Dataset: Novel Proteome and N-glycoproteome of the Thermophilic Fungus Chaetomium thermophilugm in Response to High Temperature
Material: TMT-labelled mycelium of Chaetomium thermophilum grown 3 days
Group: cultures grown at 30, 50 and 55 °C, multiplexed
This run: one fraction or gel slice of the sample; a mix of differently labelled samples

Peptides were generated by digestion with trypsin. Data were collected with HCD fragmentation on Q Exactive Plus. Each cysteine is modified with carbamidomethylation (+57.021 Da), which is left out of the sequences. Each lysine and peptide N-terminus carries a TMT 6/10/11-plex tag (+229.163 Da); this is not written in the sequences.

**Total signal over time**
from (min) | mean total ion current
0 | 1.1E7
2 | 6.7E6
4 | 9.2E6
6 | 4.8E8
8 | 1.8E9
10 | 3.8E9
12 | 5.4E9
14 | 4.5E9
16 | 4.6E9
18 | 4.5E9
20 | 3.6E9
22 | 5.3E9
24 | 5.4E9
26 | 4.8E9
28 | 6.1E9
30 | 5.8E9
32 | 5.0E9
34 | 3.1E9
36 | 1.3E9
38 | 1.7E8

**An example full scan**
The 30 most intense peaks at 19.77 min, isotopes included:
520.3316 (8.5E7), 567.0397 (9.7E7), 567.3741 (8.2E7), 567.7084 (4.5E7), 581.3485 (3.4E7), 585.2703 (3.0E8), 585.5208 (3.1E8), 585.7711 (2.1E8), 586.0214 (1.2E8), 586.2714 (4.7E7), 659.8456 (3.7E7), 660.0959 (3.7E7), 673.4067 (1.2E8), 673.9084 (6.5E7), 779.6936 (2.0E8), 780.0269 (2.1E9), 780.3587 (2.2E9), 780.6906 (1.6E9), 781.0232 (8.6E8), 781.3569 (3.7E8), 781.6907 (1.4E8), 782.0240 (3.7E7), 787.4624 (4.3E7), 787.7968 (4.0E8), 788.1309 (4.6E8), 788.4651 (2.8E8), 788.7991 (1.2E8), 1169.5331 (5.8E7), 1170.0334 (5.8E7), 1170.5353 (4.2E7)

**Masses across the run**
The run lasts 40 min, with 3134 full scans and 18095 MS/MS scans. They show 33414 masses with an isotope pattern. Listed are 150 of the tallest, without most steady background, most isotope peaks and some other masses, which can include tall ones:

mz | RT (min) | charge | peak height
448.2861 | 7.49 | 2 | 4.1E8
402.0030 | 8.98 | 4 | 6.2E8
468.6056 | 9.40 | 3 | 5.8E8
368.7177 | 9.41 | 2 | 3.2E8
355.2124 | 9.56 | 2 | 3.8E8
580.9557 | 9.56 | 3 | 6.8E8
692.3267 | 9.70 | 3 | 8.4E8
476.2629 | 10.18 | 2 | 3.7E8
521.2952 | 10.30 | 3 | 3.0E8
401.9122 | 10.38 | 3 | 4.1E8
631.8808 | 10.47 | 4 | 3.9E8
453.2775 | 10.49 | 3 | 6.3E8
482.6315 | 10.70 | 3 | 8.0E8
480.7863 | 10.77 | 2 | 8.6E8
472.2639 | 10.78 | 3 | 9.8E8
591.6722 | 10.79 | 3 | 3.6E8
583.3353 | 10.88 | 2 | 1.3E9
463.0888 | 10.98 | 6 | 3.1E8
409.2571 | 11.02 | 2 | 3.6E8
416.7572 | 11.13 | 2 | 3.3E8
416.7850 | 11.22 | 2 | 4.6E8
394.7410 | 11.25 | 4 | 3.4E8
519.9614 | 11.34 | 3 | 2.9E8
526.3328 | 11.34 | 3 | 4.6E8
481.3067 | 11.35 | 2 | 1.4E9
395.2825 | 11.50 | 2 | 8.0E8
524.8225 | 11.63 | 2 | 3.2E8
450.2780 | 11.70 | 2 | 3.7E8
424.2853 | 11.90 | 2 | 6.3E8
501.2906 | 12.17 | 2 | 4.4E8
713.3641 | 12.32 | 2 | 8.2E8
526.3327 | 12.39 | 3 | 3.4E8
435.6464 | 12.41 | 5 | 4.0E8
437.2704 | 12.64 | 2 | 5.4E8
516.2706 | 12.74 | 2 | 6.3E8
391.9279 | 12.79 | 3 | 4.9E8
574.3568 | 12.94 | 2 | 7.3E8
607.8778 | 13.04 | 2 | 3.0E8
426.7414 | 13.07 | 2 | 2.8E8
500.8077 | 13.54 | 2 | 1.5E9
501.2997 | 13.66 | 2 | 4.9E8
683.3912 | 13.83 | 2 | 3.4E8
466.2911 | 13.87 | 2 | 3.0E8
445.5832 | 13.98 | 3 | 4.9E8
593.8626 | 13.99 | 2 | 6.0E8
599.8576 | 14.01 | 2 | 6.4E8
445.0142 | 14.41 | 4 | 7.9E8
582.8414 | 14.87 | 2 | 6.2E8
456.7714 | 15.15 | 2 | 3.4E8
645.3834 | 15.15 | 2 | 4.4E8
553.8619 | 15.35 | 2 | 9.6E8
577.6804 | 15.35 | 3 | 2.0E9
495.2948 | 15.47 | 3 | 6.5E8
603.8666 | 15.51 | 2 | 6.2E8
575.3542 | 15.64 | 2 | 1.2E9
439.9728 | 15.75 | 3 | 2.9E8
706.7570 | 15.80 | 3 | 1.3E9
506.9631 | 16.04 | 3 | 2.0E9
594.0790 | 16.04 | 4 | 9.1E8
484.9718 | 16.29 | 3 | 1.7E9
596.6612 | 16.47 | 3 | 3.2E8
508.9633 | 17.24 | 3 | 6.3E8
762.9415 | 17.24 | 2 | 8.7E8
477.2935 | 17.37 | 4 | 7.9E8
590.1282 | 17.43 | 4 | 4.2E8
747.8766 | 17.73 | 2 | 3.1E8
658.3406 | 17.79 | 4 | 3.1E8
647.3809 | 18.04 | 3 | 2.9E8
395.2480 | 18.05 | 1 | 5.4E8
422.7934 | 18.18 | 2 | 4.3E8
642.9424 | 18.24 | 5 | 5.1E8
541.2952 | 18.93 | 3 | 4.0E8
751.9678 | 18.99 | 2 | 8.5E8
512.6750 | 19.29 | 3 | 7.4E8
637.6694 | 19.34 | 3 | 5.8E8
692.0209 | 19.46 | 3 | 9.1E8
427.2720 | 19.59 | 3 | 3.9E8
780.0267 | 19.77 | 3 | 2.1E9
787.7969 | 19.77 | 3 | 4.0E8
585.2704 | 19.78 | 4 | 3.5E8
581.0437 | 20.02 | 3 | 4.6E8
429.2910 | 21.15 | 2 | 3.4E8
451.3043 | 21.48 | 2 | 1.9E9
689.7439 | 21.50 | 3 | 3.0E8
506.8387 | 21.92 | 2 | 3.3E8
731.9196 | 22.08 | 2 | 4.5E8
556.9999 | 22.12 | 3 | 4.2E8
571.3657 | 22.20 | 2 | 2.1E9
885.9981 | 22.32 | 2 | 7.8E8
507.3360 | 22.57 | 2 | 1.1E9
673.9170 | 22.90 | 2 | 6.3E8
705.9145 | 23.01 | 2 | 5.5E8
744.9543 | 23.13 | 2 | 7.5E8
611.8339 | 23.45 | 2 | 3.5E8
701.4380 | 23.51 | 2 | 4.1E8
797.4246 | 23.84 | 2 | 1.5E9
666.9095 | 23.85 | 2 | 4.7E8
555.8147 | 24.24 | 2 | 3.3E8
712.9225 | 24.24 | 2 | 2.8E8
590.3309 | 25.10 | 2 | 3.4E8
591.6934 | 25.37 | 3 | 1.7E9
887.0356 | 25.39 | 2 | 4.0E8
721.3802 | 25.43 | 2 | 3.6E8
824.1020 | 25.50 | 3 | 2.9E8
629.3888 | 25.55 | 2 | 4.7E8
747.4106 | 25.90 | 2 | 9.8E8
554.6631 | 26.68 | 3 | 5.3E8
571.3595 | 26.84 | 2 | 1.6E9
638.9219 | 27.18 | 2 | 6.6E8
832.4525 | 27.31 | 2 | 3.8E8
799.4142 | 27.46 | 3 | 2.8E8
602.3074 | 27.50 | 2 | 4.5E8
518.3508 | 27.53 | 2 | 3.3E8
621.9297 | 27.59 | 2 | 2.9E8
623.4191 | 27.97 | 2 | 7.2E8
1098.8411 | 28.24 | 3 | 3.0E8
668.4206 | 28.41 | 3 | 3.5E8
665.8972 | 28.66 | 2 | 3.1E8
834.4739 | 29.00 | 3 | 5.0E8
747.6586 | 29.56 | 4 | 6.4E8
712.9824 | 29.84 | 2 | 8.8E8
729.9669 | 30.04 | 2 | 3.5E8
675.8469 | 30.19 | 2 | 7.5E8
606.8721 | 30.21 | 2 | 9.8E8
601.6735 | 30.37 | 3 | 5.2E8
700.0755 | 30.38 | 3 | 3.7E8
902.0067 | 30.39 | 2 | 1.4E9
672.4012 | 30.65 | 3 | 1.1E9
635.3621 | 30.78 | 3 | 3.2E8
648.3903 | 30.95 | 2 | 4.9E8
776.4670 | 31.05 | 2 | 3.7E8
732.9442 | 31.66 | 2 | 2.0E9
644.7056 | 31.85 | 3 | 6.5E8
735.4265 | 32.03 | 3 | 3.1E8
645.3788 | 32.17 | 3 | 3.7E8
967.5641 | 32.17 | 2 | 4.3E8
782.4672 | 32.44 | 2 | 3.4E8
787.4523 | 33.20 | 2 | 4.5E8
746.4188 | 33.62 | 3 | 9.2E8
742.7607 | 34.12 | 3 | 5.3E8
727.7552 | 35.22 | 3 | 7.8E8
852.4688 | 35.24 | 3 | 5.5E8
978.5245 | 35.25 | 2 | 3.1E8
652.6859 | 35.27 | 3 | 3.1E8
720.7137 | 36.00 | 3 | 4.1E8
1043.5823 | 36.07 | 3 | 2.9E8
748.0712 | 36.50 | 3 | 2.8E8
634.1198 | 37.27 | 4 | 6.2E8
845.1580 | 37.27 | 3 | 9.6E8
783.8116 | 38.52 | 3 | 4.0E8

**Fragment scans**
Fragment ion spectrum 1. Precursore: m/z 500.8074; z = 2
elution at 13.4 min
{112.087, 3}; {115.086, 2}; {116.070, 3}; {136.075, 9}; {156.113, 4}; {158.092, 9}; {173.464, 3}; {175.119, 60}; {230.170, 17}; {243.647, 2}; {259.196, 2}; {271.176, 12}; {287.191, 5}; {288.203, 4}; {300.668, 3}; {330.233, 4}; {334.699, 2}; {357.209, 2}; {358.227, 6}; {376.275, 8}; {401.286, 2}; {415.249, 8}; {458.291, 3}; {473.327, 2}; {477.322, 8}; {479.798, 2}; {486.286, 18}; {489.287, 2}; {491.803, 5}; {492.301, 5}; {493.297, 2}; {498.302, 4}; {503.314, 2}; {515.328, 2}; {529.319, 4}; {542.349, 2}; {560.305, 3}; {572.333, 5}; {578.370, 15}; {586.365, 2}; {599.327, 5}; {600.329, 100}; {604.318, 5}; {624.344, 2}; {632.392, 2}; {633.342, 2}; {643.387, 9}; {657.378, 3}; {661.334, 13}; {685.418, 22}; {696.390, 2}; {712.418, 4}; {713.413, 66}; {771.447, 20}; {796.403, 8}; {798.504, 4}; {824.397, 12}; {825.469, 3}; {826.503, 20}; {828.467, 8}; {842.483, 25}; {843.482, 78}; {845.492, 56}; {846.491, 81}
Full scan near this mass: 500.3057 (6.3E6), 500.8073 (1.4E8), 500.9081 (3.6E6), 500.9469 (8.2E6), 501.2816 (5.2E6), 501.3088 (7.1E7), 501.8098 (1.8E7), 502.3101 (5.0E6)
Annotation:
mz,ion
175.119,y1 +R
288.203,y2 +L
401.286,y3 +I
515.328,y4 +N
586.365,y5 +A
643.387,y6 +G
287.191,b1 +G
358.227,b2 +A
415.249,b3 +G
486.286,b4 +A
600.329,b5 +N
713.413,b6 +I
826.503,b7 +L
158.092,y1-NH3
271.176,y2-NH3
498.302,y4-NH3
696.390,b6-NH3
259.196,a1
330.233,a2
458.291,a4
572.333,a5
685.418,a6
798.504,a7
491.803,parent-H2O(2+)
112.087,immonium R-NH3
230.170,whole tag
492.301,parent-H2O(2+) iso1
Suggested sequence: GAGANILR
Confidence in the match: near certain
Also possible: none in contention
From: ADP/ATP translocase (CTHT_0015330, G0S1Y8, Chaetomium thermophilum)

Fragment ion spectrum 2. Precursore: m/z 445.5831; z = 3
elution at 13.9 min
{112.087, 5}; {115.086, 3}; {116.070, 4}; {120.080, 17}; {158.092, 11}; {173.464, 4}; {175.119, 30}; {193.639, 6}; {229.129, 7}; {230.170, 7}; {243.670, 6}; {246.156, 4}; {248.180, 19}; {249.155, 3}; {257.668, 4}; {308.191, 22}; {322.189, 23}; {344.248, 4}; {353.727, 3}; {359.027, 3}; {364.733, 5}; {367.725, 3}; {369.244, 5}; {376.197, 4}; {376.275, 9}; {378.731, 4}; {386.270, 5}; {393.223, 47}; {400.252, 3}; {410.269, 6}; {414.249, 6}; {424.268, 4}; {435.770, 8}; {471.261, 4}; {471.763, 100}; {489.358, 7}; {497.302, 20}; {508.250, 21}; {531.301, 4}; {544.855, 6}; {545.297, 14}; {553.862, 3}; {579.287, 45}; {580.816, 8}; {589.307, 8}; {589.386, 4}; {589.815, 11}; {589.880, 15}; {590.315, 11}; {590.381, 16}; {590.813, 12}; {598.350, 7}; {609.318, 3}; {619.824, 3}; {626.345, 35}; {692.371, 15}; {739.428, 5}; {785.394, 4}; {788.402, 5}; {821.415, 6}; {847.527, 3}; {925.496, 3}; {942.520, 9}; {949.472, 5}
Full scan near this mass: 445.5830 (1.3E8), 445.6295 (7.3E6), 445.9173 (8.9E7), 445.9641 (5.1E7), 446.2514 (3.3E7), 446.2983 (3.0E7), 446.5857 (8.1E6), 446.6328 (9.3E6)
Annotation:
mz,ion
175.119,y1 +R
246.156,y2 +A
393.223,y3 +F
508.250,y4 +D
579.287,y5 +A
692.371,y6 +I
821.415,y7 +E
949.472,y8 +Q
386.270,b1 +R
193.639,b1(2+)
257.668,b2(2+) +Q
322.189,b3(2+) +E
378.731,b4(2+) +I
414.249,b5(2+) +A
942.520,b6 +D
471.763,b6(2+)
545.297,b7(2+) +F
580.816,b8(2+) +A
158.092,y1-NH3
229.129,y2-NH3
376.197,y3-NH3
497.302,b2-NH3
249.155,b2-NH3(2+)
626.345,b3-NH3
739.428,b4-NH3
925.496,b6-NH3
112.087,immonium R-NH3
120.080,immonium F
230.170,whole tag
Suggested sequence: RQEIADFAR
Confidence in the match: near certain
Also possible: none in contention
From: Aconitate hydratase, mitochondrial (CTHT_0048840, G0SB45, Chaetomium thermophilum)

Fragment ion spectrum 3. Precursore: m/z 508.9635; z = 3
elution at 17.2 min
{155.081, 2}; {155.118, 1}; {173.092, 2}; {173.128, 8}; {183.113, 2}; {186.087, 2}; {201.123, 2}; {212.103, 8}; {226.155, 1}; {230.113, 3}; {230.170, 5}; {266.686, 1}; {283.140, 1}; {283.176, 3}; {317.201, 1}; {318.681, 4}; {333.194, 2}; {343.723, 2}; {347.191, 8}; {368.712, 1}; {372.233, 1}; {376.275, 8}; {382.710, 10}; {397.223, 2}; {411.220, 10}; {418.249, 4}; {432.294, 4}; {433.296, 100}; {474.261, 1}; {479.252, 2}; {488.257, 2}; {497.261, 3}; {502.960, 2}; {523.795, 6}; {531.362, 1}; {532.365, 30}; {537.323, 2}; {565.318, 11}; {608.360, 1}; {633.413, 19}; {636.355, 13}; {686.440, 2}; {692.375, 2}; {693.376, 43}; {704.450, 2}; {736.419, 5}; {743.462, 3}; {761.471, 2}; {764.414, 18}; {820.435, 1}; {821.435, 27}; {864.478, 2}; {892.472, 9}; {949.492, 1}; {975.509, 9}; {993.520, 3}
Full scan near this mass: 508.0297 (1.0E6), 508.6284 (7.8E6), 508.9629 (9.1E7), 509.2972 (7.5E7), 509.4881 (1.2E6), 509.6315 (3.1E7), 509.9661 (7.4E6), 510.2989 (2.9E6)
Annotation:
mz,ion
376.275,y1 +K
433.296,y2 +G
532.365,y3 +V
266.686,y3(2+)
633.413,y4 +T
704.450,y5 +A
761.471,y6 +G
317.201,b1 +S
418.249,b2 +T
565.318,b3 +F
636.355,b4 +A
693.376,b5 +G
764.414,b6 +A
821.435,b7 +G
892.472,b8 +A
993.520,b9 +T
686.440,y5-H2O
343.723,y5-H2O(2+)
743.462,y6-H2O
372.233,y6-H2O(2+)
975.509,b9-H2O
537.323,a3
608.360,a4
736.419,a6
864.478,a8
502.960,parent-H2O(3+)
155.081,int. AT-H2O
173.092,int. AT
173.128,int. TV-CO
183.113,int. TV-H2O
186.087,int. GAG
201.123,int. TV
212.103,int. GAT-H2O
230.113,int. GAT
230.170,whole tag
Suggested sequence: STFAGAGATVGK
Confidence in the match: near certain
Also possible: none in contention
From: Probable alpha/beta-glucosidase agdC (CTHT_0050770, G0SD45, Chaetomium thermophilum)

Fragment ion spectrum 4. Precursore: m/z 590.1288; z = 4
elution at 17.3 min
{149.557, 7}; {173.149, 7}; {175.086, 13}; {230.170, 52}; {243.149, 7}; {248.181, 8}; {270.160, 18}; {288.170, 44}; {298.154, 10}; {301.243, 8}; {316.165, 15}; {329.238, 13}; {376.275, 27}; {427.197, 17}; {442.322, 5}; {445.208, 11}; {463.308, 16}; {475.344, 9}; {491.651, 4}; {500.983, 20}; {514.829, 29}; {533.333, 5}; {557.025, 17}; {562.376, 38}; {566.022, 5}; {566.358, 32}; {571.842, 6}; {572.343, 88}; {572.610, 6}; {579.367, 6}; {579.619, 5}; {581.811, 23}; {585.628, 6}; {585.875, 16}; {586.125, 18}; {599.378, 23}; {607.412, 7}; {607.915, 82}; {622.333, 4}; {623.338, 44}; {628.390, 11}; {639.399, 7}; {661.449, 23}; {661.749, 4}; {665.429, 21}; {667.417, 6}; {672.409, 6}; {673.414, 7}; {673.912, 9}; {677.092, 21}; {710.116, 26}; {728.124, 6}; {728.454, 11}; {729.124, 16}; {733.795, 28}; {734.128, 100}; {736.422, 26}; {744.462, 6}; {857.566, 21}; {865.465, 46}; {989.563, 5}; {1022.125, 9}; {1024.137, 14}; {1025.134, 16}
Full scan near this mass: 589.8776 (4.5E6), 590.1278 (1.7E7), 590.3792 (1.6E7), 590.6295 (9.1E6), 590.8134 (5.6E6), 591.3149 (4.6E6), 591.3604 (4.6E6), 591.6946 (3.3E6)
Annotation:
mz,ion
376.275,y1 +K
475.344,y2 +V
562.376,y3 +S
661.449,y4 +V
857.566,y6 +PV
607.915,y7(2+) +K
665.429,y8(2+) +D
639.399,y11(3+) +NKD
677.092,y12(3+) +I
329.238,b1 +V
442.322,b2 +I
514.829,b5(2+) +NKD
572.343,b6(2+) +D
500.983,b7(3+) +K
533.333,b8(3+) +P
566.358,b9(3+) +V
599.378,b10(3+) +V
628.390,b11(3+) +S
301.243,a1
585.628,parent-H2O(4+)
585.875,parent-NH3(4+)
230.170,whole tag
586.125,parent-NH3(4+) iso1
Suggested sequence: VINKDDKPVVSVK
Confidence in the match: near certain
Also possible: none in contention
From: Endoplasmic reticulum chaperone BiP (CTHT_0044200, G0S916, Chaetomium thermophilum)

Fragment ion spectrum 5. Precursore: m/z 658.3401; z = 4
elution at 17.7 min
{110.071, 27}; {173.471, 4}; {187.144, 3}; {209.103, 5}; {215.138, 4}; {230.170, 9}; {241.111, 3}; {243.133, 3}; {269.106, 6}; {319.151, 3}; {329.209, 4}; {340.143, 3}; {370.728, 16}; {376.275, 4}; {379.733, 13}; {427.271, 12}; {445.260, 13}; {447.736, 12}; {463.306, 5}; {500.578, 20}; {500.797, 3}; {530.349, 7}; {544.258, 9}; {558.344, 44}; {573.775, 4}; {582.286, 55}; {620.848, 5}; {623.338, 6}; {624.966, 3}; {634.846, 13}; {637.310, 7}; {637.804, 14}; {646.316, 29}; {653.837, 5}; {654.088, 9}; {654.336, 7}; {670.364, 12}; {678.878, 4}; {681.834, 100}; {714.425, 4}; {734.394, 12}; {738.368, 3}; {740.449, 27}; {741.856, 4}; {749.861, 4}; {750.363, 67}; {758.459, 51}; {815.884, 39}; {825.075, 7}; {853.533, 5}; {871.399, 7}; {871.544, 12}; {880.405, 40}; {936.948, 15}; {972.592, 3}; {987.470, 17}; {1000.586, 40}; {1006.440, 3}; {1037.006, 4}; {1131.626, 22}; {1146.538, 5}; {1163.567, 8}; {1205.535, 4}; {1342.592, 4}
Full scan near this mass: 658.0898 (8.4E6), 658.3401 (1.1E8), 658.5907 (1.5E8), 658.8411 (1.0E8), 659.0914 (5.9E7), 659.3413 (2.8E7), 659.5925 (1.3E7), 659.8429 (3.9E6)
Annotation:
mz,ion
376.275,y1 +K
463.306,y2 +S
623.338,y3 +C
738.368,y4 +D
447.736,y5(2+) +R
1163.567,y8 +PGD
582.286,y8(2+)
646.316,y9(2+) +Q
681.834,y10(2+) +A
750.363,y11(2+) +H
500.578,y11(3+)
815.884,y12(2+) +M
544.258,y12(3+)
880.405,y13(2+) +E
936.948,y14(2+) +I
624.966,y14(3+)
987.470,y15(2+) +T
1037.006,y16(2+) +V
445.260,b3 +AGS
558.344,b4 +I
758.459,b6 +VT
871.544,b7 +I
1000.586,b8 +E
1131.626,b9 +M
634.846,b10(2+) +H
670.364,b11(2+) +A
734.394,b12(2+) +Q
1146.538,y8-NH3
573.775,y8-NH3(2+)
637.310,y9-H2O(2+)
637.804,y9-NH3(2+)
741.856,y11-NH3(2+)
871.399,y13-H2O(2+)
740.449,b6-H2O
853.533,b7-H2O
530.349,a4
972.592,a8
653.837,parent-H2O(4+)
654.088,parent-NH3(4+)
187.144,int. TI-CO
209.103,int. HA
215.138,int. TI
241.111,int. MH-CO
243.133,int. IE
269.106,int. MH
340.143,int. MHA
110.071,immonium H
230.170,whole tag
654.336,parent-NH3(4+) iso1
Suggested sequence: AGSIVTIEMHAQPGDRDCSK
Confidence in the match: near certain
Also possible: none in contention
From: lytic cellulose monooxygenase (C4-dehydrogenating) (CTHT_0022130, G0S408, Chaetomium thermophilum)

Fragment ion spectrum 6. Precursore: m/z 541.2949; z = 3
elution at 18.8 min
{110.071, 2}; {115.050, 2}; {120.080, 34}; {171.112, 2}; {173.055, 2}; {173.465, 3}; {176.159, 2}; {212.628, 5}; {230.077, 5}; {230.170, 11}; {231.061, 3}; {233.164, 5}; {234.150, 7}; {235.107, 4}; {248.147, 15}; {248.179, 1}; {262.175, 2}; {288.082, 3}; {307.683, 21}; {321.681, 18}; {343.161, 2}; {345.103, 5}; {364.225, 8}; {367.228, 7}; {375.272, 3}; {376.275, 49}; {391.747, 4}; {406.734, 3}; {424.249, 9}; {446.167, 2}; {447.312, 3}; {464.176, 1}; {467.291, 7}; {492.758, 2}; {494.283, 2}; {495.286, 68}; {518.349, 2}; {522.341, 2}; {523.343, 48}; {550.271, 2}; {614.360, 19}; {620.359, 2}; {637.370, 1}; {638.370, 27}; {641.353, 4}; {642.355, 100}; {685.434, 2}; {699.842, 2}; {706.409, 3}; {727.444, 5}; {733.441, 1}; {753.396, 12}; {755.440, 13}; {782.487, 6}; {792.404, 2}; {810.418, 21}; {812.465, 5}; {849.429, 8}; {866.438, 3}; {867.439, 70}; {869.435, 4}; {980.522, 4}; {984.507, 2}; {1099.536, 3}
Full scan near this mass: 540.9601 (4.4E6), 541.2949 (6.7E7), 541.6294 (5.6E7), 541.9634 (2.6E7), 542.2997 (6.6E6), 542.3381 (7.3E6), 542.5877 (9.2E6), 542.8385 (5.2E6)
Annotation:
mz,ion
376.275,y1 +K
523.343,y2 +F
262.175,y2(2+)
638.370,y3 +D
753.396,y4 +D
810.418,y5 +G
867.439,y6 +G
980.522,y7 +I
367.228,b1 +H
424.249,b2 +G
212.628,b2(2+)
495.286,b3 +A
248.147,b3(2+)
642.355,b4 +F
321.681,b4(2+)
755.440,b5 +I
812.465,b6 +G
406.734,b6(2+)
984.507,b8 +GD
492.758,b8(2+)
1099.536,b9 +D
550.271,b9(2+)
620.359,y3-H2O
792.404,y5-H2O
849.429,y6-H2O
467.291,a3
614.360,a4
727.444,a5
115.050,int. GG
171.112,int. IG
173.055,int. GD
230.077,int. GGD
231.061,int. DD
288.082,int. GDD
343.161,int. IGGD
345.103,int. GGDD
110.071,immonium H
120.080,immonium F
230.170,whole tag
Suggested sequence: HGAFIGGDDFK
Confidence in the match: near certain
Also possible: none in contention
From: inositol-3-phosphate synthase (CTHT_0052500, G0SDP4, Chaetomium thermophilum)

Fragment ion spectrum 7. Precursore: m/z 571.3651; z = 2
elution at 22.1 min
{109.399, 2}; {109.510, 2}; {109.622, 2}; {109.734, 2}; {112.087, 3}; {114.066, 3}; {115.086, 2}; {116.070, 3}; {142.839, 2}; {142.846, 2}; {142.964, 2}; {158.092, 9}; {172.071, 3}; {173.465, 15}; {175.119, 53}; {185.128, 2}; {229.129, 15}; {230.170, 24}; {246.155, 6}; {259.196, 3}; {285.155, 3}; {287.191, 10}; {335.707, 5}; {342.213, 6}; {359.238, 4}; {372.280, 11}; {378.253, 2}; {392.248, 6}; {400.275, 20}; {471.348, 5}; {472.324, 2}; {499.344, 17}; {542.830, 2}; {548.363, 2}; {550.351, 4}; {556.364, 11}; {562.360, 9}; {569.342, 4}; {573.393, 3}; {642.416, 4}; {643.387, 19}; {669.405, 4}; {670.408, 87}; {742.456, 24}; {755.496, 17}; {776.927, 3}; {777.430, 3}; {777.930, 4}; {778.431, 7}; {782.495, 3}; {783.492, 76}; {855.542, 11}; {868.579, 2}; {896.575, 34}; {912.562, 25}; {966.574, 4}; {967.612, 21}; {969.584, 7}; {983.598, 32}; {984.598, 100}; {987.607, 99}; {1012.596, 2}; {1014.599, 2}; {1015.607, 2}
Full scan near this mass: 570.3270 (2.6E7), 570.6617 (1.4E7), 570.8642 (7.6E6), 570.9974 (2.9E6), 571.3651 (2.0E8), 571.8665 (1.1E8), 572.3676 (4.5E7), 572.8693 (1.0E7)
Annotation:
mz,ion
175.119,y1 +R
246.155,y2 +A
359.238,y3 +I
472.324,y4 +I
643.387,y6 +GN
742.456,y7 +V
855.542,y8 +L
287.191,b1 +G
400.275,b2 +L
499.344,b3 +V
556.364,b4 +G
670.408,b5 +N
783.492,b6 +I
896.575,b7 +I
967.612,b8 +A
158.092,y1-NH3
229.129,y2-NH3
342.213,y3-NH3
569.342,y5-NH3
259.196,a1
372.280,a2
471.348,a3
642.416,a5
755.496,a6
868.579,a7
562.360,parent-H2O(2+)
172.071,int. GN
185.128,int. IA
285.155,int. GNI
112.087,immonium R-NH3
230.170,whole tag
Suggested sequence: GLVGNIIAR
Confidence in the match: near certain
Also possible: none in contention
From: Nucleoside diphosphate kinase (CTHT_0064950, G0SG41, Chaetomium thermophilum)

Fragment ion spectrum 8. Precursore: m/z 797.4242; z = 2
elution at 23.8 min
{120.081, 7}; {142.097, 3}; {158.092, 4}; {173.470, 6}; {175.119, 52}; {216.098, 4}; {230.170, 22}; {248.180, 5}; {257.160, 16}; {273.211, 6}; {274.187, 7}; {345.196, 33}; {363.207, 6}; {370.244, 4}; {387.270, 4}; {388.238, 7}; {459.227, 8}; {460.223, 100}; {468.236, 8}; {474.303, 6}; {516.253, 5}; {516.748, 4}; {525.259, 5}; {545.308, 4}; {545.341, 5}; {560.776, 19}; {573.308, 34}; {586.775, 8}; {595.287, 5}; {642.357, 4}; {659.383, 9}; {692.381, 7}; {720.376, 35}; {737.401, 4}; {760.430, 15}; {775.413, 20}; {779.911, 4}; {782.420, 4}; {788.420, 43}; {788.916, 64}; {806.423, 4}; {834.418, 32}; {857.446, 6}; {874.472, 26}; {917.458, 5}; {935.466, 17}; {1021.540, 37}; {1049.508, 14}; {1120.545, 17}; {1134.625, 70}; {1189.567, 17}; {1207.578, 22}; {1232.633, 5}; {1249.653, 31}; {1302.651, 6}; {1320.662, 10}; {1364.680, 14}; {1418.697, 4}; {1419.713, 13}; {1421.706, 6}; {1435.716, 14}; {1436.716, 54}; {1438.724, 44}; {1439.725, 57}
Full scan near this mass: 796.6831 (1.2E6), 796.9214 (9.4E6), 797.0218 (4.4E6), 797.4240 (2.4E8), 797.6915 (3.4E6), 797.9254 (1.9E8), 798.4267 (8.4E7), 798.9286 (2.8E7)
Annotation:
mz,ion
175.119,y1 +R
274.187,y2 +V
387.270,y3 +I
474.303,y4 +S
545.341,y5 +A
659.383,y6 +N
760.430,y7 +T
874.472,y8 +N
1021.540,y9 +F
1134.625,y10 +L
1249.653,y11 +D
345.196,b1 +D
460.223,b2 +D
573.308,b3 +L
720.376,b4 +F
834.418,b5 +N
935.466,b6 +T
1049.508,b7 +N
1120.545,b8 +A
1207.578,b9 +S
1320.662,b10 +I
158.092,y1-NH3
257.160,y2-NH3
370.244,y3-NH3
642.357,y6-NH3
857.446,y8-NH3
1232.633,y11-NH3
917.458,b6-H2O
1189.567,b9-H2O
1302.651,b10-H2O
545.308,a3
692.381,a4
806.423,a5
788.420,parent-H2O(2+)
788.916,parent-NH3(2+)
216.098,int. NT
120.081,immonium F
230.170,whole tag
Suggested sequence: DDLFNTNASIVR
Confidence in the match: near certain
Also possible: none in contention
From: Malate dehydrogenase (CTHT_0032190, G0S4Z3, Chaetomium thermophilum)

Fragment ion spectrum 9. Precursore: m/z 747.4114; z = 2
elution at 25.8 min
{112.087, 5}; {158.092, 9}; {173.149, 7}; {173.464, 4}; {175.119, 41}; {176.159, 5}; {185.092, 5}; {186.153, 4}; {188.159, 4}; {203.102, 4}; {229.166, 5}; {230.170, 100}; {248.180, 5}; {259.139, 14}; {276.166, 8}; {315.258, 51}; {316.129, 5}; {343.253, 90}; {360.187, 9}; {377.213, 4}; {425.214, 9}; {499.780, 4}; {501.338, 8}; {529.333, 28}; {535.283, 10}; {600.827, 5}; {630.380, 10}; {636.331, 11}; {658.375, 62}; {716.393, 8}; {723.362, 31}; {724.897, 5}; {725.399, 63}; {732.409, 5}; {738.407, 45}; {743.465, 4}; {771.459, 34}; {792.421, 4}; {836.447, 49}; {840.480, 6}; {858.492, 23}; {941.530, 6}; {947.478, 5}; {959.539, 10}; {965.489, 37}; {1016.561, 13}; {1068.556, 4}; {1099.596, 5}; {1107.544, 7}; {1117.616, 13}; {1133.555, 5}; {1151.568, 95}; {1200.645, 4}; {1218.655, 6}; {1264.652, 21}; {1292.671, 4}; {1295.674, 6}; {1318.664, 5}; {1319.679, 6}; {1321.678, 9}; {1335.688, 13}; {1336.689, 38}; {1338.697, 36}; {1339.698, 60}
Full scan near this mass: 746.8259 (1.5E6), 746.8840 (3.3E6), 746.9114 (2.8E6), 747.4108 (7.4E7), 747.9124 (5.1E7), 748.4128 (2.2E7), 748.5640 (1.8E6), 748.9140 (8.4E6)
Annotation:
mz,ion
175.119,y1 +R
276.166,y2 +T
377.213,y3 +T
535.283,y5 +GT
636.331,y6 +T
723.362,y7 +S
836.447,y8 +L
965.489,y9 +E
1151.568,y10 +W
343.253,b1 +L
529.333,b2 +W
658.375,b3 +E
771.459,b4 +L
858.492,b5 +S
959.539,b6 +T
1016.561,b7 +G
1117.616,b8 +T
1218.655,b9 +T
158.092,y1-NH3
259.139,y2-NH3
360.187,y3-NH3
947.478,y9-H2O
1133.555,y10-H2O
840.480,b5-H2O
941.530,b6-H2O
1099.596,b8-H2O
1200.645,b9-H2O
315.258,a1
501.338,a2
630.380,a3
743.465,a4
738.407,parent-H2O(2+)
185.092,int. TT-H2O
203.102,int. TT
316.129,int. WE
112.087,immonium R-NH3
230.170,whole tag
Suggested sequence: LWELSTGTTTR
Confidence in the match: near certain
Also possible: none in contention
From: Putative guanine nucleotide-binding protein (CTHT_0047160, G0S9U0, Chaetomium thermophilum)

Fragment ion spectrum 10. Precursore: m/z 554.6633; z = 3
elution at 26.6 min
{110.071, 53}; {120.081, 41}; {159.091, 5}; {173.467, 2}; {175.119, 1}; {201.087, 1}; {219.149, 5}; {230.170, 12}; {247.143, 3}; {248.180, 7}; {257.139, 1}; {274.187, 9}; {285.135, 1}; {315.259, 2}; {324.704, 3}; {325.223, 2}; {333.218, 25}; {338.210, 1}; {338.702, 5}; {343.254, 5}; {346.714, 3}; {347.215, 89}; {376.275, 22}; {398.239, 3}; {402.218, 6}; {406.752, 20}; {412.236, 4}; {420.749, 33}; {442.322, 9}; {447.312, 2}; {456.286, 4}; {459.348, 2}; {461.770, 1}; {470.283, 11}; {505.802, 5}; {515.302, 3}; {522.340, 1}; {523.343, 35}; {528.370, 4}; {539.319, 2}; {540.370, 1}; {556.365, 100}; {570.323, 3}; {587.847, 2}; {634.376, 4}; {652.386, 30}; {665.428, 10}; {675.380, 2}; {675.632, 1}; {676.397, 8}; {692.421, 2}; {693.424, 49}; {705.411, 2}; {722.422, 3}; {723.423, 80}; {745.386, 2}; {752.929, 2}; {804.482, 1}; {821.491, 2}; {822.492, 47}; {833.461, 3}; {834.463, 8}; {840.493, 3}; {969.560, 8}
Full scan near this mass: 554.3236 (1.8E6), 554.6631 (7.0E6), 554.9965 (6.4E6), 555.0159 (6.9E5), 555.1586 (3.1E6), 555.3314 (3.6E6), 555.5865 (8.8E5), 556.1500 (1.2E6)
Annotation:
mz,ion
376.275,y1 +K
523.343,y2 +F
652.386,y3 +E
723.423,y4 +A
822.492,y5 +V
969.560,y6 +F
343.254,b1 +L
442.322,b2 +V
556.365,b3 +N
693.424,b4 +H
347.215,b4(2+)
840.493,b5 +F
420.749,b5(2+)
470.283,b6(2+) +V
505.802,b7(2+) +A
570.323,b8(2+) +E
634.376,y3-H2O
705.411,y4-H2O
804.482,y5-H2O
676.397,b4-NH3
338.210,b4-H2O(2+)
338.702,b4-NH3(2+)
412.236,b5-NH3(2+)
461.770,b6-NH3(2+)
315.259,a1
528.370,a3
665.428,a4
201.087,int. AE
219.149,int. FV-CO
247.143,int. FV
257.139,int. HF-CO
285.135,int. HF
110.071,immonium H
120.081,immonium F
230.170,whole tag
Suggested sequence: LVNHFVAEFK
Confidence in the match: near certain
Also possible: none in contention
From: Heat shock protein 70-like protein (CTHT_0007430, G0RYP6, Chaetomium thermophilum)

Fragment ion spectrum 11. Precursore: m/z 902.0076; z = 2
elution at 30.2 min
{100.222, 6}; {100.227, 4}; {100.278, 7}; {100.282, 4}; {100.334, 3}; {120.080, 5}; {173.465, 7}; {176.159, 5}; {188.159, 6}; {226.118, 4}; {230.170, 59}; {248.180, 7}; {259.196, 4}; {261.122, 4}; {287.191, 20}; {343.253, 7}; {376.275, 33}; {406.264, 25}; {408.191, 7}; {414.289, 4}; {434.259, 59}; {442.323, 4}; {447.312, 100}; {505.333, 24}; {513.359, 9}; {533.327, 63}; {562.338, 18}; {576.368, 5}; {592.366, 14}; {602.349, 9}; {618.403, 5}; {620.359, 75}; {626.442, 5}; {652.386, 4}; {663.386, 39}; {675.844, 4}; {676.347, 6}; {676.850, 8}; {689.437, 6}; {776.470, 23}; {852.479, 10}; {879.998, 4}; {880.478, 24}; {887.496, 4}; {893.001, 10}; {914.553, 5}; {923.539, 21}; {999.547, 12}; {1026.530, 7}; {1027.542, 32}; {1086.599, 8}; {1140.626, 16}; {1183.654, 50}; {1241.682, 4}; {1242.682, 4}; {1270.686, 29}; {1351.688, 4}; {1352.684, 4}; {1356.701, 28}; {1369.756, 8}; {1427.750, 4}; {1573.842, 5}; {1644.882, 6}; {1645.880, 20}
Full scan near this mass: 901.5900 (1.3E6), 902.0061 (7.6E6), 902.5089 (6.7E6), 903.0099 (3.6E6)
Annotation:
mz,ion
376.275,y1 +K
447.312,y2 +A
562.338,y3 +D
663.386,y4 +T
776.470,y5 +I
923.539,y6 +F
1086.599,y7 +Y
1183.654,y8 +P
1270.686,y9 +S
1369.756,y10 +V
287.191,b1 +G
434.259,b2 +F
533.327,b3 +V
620.359,b4 +S
880.478,b6 +PY
1027.542,b7 +F
1140.626,b8 +I
1241.682,b9 +T
1356.701,b10 +D
1427.750,b11 +A
602.349,b4-H2O
259.196,a1
406.264,a2
505.333,a3
592.366,a4
852.479,a6
999.547,a7
893.001,parent-H2O(2+)
261.122,int. PY
408.191,int. PYF
120.080,immonium F
230.170,whole tag
1242.682,b9 iso1
Suggested sequence: GFVSPYFITDAK
Confidence in the match: near certain
Also possible: none in contention
From: Mitochondrial heat shock protein 60-like protein (CTHT_0006080, G0RYB3, Chaetomium thermophilum)

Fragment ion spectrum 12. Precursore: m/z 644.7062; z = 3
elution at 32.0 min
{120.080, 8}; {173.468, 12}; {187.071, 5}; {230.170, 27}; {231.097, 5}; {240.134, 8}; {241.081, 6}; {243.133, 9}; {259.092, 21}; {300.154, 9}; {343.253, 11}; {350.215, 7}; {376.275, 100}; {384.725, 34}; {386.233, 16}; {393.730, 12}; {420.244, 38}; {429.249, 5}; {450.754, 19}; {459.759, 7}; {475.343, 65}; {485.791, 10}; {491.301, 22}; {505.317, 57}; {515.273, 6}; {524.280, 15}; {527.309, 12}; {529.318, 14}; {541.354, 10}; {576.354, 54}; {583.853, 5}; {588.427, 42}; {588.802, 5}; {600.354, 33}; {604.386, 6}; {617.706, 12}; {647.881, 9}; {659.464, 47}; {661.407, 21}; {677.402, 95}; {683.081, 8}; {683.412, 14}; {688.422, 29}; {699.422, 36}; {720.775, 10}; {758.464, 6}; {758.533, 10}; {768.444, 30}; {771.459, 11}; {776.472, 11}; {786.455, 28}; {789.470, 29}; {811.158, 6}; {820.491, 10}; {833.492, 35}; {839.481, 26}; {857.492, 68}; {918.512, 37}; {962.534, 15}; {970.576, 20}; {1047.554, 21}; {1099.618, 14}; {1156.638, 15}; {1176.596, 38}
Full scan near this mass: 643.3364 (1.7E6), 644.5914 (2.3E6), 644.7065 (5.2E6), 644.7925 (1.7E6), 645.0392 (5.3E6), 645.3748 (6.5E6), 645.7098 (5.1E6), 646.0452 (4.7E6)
Annotation:
mz,ion
376.275,y1 +K
505.317,y2 +E
576.354,y3 +A
677.402,y4 +T
776.472,y5 +V
833.492,y6 +G
962.534,y7 +E
529.318,b3 +VAE
600.354,b4 +A
699.422,b5 +V
786.455,b6 +S
857.492,b7 +A
970.576,b8 +L
1099.618,b9 +E
1156.638,b10 +G
758.464,y5-H2O
768.444,b6-H2O
839.481,b7-H2O
187.071,int. EG
243.133,int. LE
300.154,int. EAV
230.170,whole tag
Suggested sequence: VAEAVSALEGVTAEK
Confidence in the match: near certain
Also possible: none in contention
From: Cytochrome b-c1 complex subunit 2, mitochondrial (CTHT_0007240, G0RYM7, Chaetomium thermophilum)
Likely co-fragmented peptide: LPTFTEEEVALVK/3 at m/z 645.38, with y2 475.343, b3 541.354, y3 588.427, y4 659.464, b4 688.422, y5 758.533, b5 789.470, b6 918.512, b7 1047.554, b8 1176.596

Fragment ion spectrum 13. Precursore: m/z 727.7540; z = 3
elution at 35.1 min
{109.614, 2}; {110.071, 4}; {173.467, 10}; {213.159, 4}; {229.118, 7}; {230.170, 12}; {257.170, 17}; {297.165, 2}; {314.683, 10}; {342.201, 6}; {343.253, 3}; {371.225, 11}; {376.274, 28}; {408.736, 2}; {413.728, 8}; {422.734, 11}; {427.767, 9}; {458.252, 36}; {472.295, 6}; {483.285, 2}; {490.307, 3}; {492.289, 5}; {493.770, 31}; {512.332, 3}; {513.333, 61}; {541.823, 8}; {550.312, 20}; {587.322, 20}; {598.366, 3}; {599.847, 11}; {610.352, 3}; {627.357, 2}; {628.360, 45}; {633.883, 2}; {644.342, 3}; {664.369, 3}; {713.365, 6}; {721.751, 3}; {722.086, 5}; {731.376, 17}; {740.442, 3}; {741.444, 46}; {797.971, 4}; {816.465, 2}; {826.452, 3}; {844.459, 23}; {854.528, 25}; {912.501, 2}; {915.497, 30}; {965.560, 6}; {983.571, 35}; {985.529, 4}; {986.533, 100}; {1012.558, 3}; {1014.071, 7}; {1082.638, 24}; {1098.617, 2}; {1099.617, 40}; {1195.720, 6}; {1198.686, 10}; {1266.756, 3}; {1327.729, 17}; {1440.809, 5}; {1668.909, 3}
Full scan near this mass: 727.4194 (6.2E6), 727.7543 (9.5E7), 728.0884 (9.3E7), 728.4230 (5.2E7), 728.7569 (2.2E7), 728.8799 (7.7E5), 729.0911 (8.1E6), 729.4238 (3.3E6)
Annotation:
mz,ion
376.274,y1 +K
513.333,y2 +H
257.170,y2(2+)
628.360,y3 +D
314.683,y3(2+)
741.444,y4 +I
371.225,y4(2+)
854.528,y5 +I
427.767,y5(2+)
983.571,y6 +E
492.289,y6(2+)
1082.638,y7 +V
541.823,y7(2+)
1195.720,y8 +I
598.366,y8(2+)
1266.756,y9 +A
633.883,y9(2+)
797.971,y13(2+)
343.253,b1 +L
472.295,b2 +E
587.322,b3 +N[+0.9840]
644.342,b4 +G
731.376,b5 +S
844.459,b6 +L
915.497,b7 +A
986.533,b8 +A
1099.617,b9 +I
1198.686,b10 +V
1327.729,b11 +E
1440.809,b12 +I
1668.909,b14 +ID
610.352,y3-H2O
965.560,y6-H2O
483.285,y6-H2O(2+)
713.365,b5-H2O
826.452,b6-H2O
816.465,a6
721.751,parent-H2O(3+)
722.086,parent-NH3(3+)
213.159,int. IV
229.118,int. VE
342.201,int. IVE
110.071,immonium H
230.170,whole tag
Suggested sequence: LEN[+0.9840]GSLAAIVEIIDHK
Confidence in the match: near certain
Also possible: none in contention
From: 60S ribosomal protein L14-like protein (CTHT_0014490, G0S1R0, Chaetomium thermophilum)

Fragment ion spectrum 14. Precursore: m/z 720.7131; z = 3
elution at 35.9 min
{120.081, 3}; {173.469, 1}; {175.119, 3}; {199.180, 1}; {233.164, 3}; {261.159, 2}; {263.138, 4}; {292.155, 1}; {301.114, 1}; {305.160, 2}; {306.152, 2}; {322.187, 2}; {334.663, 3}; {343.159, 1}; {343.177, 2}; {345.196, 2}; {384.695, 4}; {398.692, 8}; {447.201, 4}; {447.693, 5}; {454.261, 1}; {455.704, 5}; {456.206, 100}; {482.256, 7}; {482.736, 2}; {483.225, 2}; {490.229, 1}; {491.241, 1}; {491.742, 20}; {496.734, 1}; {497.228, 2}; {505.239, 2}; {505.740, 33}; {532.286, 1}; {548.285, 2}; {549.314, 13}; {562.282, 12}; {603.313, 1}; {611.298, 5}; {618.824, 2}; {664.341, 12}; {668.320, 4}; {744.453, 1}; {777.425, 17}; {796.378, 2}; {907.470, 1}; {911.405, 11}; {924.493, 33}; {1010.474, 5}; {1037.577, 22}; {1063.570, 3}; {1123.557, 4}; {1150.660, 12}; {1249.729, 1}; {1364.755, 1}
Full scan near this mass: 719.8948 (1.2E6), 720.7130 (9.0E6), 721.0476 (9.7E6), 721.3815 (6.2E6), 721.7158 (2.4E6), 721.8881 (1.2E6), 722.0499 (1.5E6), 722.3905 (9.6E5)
Annotation:
mz,ion
175.119,y1 +R
322.187,y2 +F
549.314,y4 +NI
664.341,y5 +D
777.425,y6 +I
924.493,y7 +F
1037.577,y8 +L
1150.660,y9 +L
1249.729,y10 +V
1364.755,y11 +D
345.196,b1 +D
482.256,b2 +H
611.298,b3 +E
306.152,b3(2+)
668.320,b4 +G
334.663,b4(2+)
796.378,b5 +Q
398.692,b5(2+)
911.405,b6 +D
456.206,b6(2+)
1010.474,b7 +V
505.740,b7(2+)
1123.557,b8 +L
562.282,b8(2+)
618.824,b9(2+) +L
305.160,y2-NH3
532.286,y4-NH3
907.470,y7-NH3
447.201,b6-H2O(2+)
447.693,b6-NH3(2+)
496.734,b7-H2O(2+)
497.228,b7-NH3(2+)
454.261,a2
233.164,int. LF-CO
261.159,int. LF
301.114,int. GQD
343.159,int. QDV
490.229,int. FIDN
120.081,immonium F
Suggested sequence: DHEGQDVLLFIDNIFR
Confidence in the match: near certain
Also possible: none in contention
From: ATP synthase subunit beta (CTHT_0006240, G0RYC9, Chaetomium thermophilum)

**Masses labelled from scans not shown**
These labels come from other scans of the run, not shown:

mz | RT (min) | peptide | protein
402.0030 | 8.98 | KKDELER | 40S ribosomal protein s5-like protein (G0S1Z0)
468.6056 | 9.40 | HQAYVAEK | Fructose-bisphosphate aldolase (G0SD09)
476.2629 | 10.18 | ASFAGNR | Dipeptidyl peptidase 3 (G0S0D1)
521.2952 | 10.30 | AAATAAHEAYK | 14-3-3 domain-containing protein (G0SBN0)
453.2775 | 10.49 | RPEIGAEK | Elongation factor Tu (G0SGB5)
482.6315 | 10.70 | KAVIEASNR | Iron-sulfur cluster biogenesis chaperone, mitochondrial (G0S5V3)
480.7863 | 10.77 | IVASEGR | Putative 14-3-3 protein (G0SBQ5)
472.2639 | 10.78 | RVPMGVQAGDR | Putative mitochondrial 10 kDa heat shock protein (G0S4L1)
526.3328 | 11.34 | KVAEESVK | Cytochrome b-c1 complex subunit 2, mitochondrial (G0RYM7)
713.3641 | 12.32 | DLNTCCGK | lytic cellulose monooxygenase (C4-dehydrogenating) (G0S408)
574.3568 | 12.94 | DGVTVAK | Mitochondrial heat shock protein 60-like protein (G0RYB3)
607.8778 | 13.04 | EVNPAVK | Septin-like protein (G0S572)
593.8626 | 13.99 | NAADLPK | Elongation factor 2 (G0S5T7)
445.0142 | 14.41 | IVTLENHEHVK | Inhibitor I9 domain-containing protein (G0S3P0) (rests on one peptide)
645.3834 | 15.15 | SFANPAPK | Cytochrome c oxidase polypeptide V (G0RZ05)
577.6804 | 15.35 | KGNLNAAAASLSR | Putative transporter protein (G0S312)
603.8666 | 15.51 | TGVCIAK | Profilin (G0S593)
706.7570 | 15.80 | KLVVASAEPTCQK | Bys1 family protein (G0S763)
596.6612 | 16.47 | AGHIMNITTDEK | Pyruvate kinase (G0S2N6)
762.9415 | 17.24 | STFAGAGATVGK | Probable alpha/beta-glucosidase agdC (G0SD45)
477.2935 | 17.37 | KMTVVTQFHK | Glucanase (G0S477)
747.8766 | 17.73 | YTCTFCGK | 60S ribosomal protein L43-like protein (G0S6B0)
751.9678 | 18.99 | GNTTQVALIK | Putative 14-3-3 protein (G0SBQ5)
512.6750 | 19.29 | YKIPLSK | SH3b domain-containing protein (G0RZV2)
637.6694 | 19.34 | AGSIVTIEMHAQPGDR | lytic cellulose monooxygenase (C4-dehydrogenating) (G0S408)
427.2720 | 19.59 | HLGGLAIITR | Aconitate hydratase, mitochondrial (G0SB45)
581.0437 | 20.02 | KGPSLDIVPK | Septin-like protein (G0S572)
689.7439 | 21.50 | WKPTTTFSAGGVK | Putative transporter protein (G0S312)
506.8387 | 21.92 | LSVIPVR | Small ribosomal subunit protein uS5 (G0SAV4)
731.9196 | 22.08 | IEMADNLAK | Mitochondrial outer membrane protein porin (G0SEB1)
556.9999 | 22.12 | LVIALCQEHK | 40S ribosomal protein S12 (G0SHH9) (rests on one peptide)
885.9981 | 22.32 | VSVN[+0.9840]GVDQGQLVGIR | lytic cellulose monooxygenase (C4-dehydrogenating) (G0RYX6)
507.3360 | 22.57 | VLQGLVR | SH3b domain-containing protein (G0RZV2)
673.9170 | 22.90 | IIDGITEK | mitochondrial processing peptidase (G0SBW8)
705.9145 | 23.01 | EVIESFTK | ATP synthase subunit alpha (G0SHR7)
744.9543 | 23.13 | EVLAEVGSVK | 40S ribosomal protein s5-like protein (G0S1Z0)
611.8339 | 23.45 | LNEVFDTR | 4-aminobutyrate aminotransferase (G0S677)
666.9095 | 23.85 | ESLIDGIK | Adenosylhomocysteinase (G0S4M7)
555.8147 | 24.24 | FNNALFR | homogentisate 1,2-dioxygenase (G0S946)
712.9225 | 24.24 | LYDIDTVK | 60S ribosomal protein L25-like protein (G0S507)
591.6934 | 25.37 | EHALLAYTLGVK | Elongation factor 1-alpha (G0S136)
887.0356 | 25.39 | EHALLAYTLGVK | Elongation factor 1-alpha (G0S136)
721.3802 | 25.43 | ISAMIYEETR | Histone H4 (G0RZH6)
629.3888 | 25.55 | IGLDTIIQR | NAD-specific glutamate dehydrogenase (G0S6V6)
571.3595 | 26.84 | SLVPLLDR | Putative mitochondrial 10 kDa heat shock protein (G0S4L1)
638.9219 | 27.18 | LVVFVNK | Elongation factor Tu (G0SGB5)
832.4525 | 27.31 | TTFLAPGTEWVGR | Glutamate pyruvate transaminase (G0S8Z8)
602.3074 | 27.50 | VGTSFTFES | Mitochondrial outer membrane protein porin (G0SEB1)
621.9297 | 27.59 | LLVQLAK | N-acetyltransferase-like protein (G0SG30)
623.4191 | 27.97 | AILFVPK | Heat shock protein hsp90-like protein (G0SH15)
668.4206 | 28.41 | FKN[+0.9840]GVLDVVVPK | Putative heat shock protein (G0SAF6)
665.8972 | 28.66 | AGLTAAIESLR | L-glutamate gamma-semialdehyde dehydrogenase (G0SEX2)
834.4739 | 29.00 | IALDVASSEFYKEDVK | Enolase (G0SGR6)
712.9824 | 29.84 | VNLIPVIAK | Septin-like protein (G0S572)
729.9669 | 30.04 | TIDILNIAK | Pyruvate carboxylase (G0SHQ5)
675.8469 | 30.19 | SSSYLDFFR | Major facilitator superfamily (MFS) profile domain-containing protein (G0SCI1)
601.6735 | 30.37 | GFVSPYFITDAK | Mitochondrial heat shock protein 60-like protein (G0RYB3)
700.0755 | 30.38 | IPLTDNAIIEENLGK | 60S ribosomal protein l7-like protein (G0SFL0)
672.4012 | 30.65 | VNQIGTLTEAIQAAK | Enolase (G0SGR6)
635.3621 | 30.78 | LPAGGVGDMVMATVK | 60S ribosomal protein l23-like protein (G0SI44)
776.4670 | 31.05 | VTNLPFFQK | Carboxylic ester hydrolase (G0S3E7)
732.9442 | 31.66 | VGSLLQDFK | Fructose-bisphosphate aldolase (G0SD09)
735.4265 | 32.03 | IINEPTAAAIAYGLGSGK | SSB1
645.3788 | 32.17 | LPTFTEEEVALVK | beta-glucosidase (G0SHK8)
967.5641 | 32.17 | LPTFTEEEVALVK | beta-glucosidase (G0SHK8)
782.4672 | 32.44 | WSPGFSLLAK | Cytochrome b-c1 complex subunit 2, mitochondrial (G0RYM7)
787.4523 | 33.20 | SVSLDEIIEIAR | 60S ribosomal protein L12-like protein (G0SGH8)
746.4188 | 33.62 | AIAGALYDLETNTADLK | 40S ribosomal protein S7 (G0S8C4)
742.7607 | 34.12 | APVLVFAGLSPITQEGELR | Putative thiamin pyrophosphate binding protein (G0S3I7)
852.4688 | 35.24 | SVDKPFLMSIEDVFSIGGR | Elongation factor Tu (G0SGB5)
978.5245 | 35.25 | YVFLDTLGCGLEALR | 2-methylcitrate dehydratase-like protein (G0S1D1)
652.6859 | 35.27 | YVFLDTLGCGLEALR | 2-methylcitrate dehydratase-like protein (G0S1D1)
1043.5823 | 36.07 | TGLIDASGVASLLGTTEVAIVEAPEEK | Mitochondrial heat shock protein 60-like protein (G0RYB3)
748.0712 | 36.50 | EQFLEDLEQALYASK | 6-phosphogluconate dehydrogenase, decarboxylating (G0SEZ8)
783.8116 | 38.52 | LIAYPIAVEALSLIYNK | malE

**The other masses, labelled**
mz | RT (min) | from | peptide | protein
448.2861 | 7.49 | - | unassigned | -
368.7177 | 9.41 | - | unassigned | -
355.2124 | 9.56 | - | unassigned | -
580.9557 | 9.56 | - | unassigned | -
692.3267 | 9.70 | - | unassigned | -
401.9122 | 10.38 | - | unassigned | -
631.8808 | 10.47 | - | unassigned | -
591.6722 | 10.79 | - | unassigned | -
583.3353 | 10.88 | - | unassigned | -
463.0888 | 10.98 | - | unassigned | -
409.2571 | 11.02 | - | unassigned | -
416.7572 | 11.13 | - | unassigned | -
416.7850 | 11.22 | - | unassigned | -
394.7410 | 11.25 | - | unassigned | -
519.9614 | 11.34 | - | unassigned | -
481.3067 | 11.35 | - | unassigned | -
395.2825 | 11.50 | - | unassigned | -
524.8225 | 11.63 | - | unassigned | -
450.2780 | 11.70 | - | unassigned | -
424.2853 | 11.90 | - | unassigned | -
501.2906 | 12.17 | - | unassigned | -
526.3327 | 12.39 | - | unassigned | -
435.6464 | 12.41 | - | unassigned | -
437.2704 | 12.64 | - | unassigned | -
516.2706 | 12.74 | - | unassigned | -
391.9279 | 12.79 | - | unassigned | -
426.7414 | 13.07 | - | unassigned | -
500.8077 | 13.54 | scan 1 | GAGANILR | ADP/ATP translocase (G0S1Y8)
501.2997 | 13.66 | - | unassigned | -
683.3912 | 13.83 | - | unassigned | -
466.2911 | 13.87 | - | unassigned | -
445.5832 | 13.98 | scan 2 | RQEIADFAR | Aconitate hydratase, mitochondrial (G0SB45)
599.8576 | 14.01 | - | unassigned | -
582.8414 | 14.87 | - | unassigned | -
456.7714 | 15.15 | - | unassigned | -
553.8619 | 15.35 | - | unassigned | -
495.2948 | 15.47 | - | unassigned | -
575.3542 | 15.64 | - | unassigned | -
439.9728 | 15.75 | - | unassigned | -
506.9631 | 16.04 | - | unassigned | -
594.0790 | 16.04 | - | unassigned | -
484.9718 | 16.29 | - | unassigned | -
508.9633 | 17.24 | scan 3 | STFAGAGATVGK | Probable alpha/beta-glucosidase agdC (G0SD45)
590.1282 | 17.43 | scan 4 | VINKDDKPVVSVK | Endoplasmic reticulum chaperone BiP (G0S916)
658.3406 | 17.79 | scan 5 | AGSIVTIEMHAQPGDRDCSK | lytic cellulose monooxygenase (C4-dehydrogenating) (G0S408)
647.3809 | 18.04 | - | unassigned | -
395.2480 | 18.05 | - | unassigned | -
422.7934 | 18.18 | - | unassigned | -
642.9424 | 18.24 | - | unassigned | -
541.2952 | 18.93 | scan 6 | HGAFIGGDDFK | inositol-3-phosphate synthase (G0SDP4)
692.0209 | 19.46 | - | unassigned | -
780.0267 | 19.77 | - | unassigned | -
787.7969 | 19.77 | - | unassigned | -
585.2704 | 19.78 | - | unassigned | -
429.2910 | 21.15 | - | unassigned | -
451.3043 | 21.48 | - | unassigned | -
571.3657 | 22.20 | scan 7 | GLVGNIIAR | Nucleoside diphosphate kinase (G0SG41)
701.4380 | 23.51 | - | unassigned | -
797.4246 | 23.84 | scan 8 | DDLFNTNASIVR | Malate dehydrogenase (G0S4Z3)
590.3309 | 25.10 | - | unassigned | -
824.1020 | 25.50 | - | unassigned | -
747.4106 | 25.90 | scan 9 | LWELSTGTTTR | Putative guanine nucleotide-binding protein (G0S9U0)
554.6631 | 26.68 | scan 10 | LVNHFVAEFK | Heat shock protein 70-like protein (G0RYP6)
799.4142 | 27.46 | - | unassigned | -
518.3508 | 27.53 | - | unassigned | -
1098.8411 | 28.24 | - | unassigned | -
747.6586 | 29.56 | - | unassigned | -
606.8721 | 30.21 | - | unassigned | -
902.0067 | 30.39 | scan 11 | GFVSPYFITDAK | Mitochondrial heat shock protein 60-like protein (G0RYB3)
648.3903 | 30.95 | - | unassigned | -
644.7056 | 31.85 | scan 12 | VAEAVSALEGVTAEK | Cytochrome b-c1 complex subunit 2, mitochondrial (G0RYM7)
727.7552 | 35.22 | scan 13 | LEN[+0.9840]GSLAAIVEIIDHK | 60S ribosomal protein L14-like protein (G0S1R0)
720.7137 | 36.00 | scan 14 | DHEGQDVLLFIDNIFR | ATP synthase subunit beta (G0RYC9)
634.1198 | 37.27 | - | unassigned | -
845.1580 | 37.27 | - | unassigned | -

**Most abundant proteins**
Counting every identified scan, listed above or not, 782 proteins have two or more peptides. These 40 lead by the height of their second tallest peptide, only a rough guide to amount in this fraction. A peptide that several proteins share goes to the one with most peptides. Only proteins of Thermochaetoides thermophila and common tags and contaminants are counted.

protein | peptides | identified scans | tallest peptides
Elongation factor 1-alpha (CTHT_0012210, G0S136, Chaetomium thermophilum) | 14 | 38 | 3.1E9 1.7E9 7.9E7
Putative mitochondrial 10 kDa heat shock protein (CTHT_0031390, G0S4L1, Chaetomium thermophilum) | 2 | 7 | 1.6E9 9.8E8
Putative 14-3-3 protein (CTHT_0054410, G0SBQ5, Chaetomium thermophilum) | 3 | 8 | 8.6E8 8.5E8 7.9E6
SH3b domain-containing protein (CTHT_0004310, G0RZV2, Chaetomium thermophilum) | 7 | 10 | 1.1E9 7.4E8 8.3E7
Mitochondrial heat shock protein 60-like protein (CTHT_0006080, G0RYB3, Chaetomium thermophilum) | 12 | 44 | 1.4E9 7.3E8 2.9E8
Elongation factor Tu (CTHT_0065730, G0SGB5, Chaetomium thermophilum) | 8 | 22 | 6.6E8 6.3E8 5.5E8
40S ribosomal protein s5-like protein (CTHT_0015350, G0S1Z0, Chaetomium thermophilum) | 6 | 12 | 7.5E8 6.2E8 2.8E7
lytic cellulose monooxygenase (C4-dehydrogenating) (CTHT_0022130, G0S408, Chaetomium thermophilum) | 8 | 35 | 8.2E8 5.8E8 3.1E8
Fructose-bisphosphate aldolase (CTHT_0050360, G0SD09, Chaetomium thermophilum) | 4 | 16 | 2.0E9 5.8E8 2.1E7
ATP synthase subunit alpha (CTHT_0073120, G0SHR7, Chaetomium thermophilum) | 11 | 17 | 8.0E8 5.5E8 3.4E7
Histone H2B (CTHT_0048210, G0SAY2, Chaetomium thermophilum) | 4 | 12 | 2.1E9 5.1E8 1.2E7
Enolase (CTHT_0067300, G0SGR6, Chaetomium thermophilum) | 6 | 28 | 1.1E9 5.0E8 1.3E8
Cytochrome b-c1 complex subunit 2, mitochondrial (CTHT_0007240, G0RYM7, Chaetomium thermophilum) | 7 | 18 | 6.5E8 4.6E8 3.4E8
Septin-like protein (CTHT_0032480, G0S572, Chaetomium thermophilum) | 6 | 16 | 8.8E8 4.6E8 3.0E8
Mitochondrial outer membrane protein porin (CTHT_0063120, G0SEB1, Chaetomium thermophilum) | 5 | 13 | 4.5E8 4.5E8 1.8E7
ATP synthase subunit beta (CTHT_0006240, G0RYC9, Chaetomium thermophilum) | 7 | 17 | 1.4E9 4.1E8 1.5E8
Aconitate hydratase, mitochondrial (CTHT_0048840, G0SB45, Chaetomium thermophilum) | 12 | 20 | 4.9E8 3.9E8 2.7E8
Histone H4 (CTHT_0002990, G0RZH6, Chaetomium thermophilum) | 3 | 9 | 1.2E9 3.6E8 7.2E6
14-3-3 domain-containing protein (CTHT_0054160, G0SBN0, Chaetomium thermophilum) | 5 | 12 | 3.3E8 3.0E8 4.9E6
Putative transporter protein (CTHT_0019260, G0S312, Chaetomium thermophilum) | 3 | 8 | 2.0E9 3.0E8 6.7E6
Ribosome-associated molecular chaperone SSB1 (SSB1, G0SCU5, Chaetomium thermophilum) | 6 | 19 | 3.1E8 2.8E8 1.9E8
Maltose/maltodextrin-binding periplasmic protein (malE, P0AEX9, Escherichia coli) | 9 | 14 | 4.0E8 2.8E8 8.9E7
Elongation factor 2 (CTHT_0033570, G0S5T7, Chaetomium thermophilum) | 13 | 30 | 6.0E8 2.7E8 2.3E8
Adenosylhomocysteinase (CTHT_0031560, G0S4M7, Chaetomium thermophilum) | 5 | 10 | 4.7E8 2.7E8 1.7E8
Nucleoside diphosphate kinase (CTHT_0064950, G0SG41, Chaetomium thermophilum) | 2 | 9 | 2.1E9 2.6E8
Putative thiamin pyrophosphate binding protein (CTHT_0021400, G0S3I7, Chaetomium thermophilum) | 6 | 13 | 5.3E8 2.5E8 1.6E8
60S ribosomal protein L4-like protein (CTHT_0061540, G0SFC3, Chaetomium thermophilum) | 8 | 19 | 2.4E8 2.3E8 5.9E7
40S ribosomal protein S22-like protein (CTHT_0070090, G0SHI0, Chaetomium thermophilum) | 3 | 5 | 2.3E8 2.1E8 4.1E6
Putative woronin body protein (CTHT_0014000, G0S1L2, Chaetomium thermophilum) | 4 | 15 | 2.4E8 2.0E8 6.1E6
Pyruvate carboxylase (CTHT_0073000, G0SHQ5, Chaetomium thermophilum) | 10 | 19 | 3.5E8 1.9E8 6.4E7
mitochondrial processing peptidase (CTHT_0055060, G0SBW8, Chaetomium thermophilum) | 7 | 15 | 6.3E8 1.8E8 4.7E7
2-methylcitrate dehydratase-like protein (CTHT_0013170, G0S1D1, Chaetomium thermophilum) | 4 | 13 | 3.1E8 1.8E8 1.1E8
Heat shock protein 70-like protein (CTHT_0007430, G0RYP6, Chaetomium thermophilum) | 6 | 29 | 5.3E8 1.7E8 4.2E7
ATP citrate synthase (CTHT_0015970, G0S248, Chaetomium thermophilum) | 4 | 9 | 2.7E8 1.6E8 3.6E7
beta-glucosidase (CTHT_0070390, G0SHK8, Chaetomium thermophilum) | 3 | 8 | 4.3E8 1.5E8 1.5E7
L-glutamate gamma-semialdehyde dehydrogenase (CTHT_0060010, G0SEX2, Chaetomium thermophilum) | 5 | 7 | 3.1E8 1.5E8 1.1E7
Glutathione S-transferase-like protein (CTHT_0020140, G0S391, Chaetomium thermophilum) | 3 | 5 | 1.8E8 1.5E8 9.4E5
N-acetyltransferase-like protein (CTHT_0064840, G0SG30, Chaetomium thermophilum) | 2 | 3 | 2.9E8 1.5E8
Endoplasmic reticulum chaperone BiP (CTHT_0044200, G0S916, Chaetomium thermophilum) | 6 | 13 | 4.2E8 1.4E8 6.4E7
NADH-ubiquinone oxidoreductase 78 kDa subunit, mitochondrial (CTHT_0005960, G0RYA1, Chaetomium thermophilum) | 8 | 11 | 1.7E8 1.4E8 2.9E7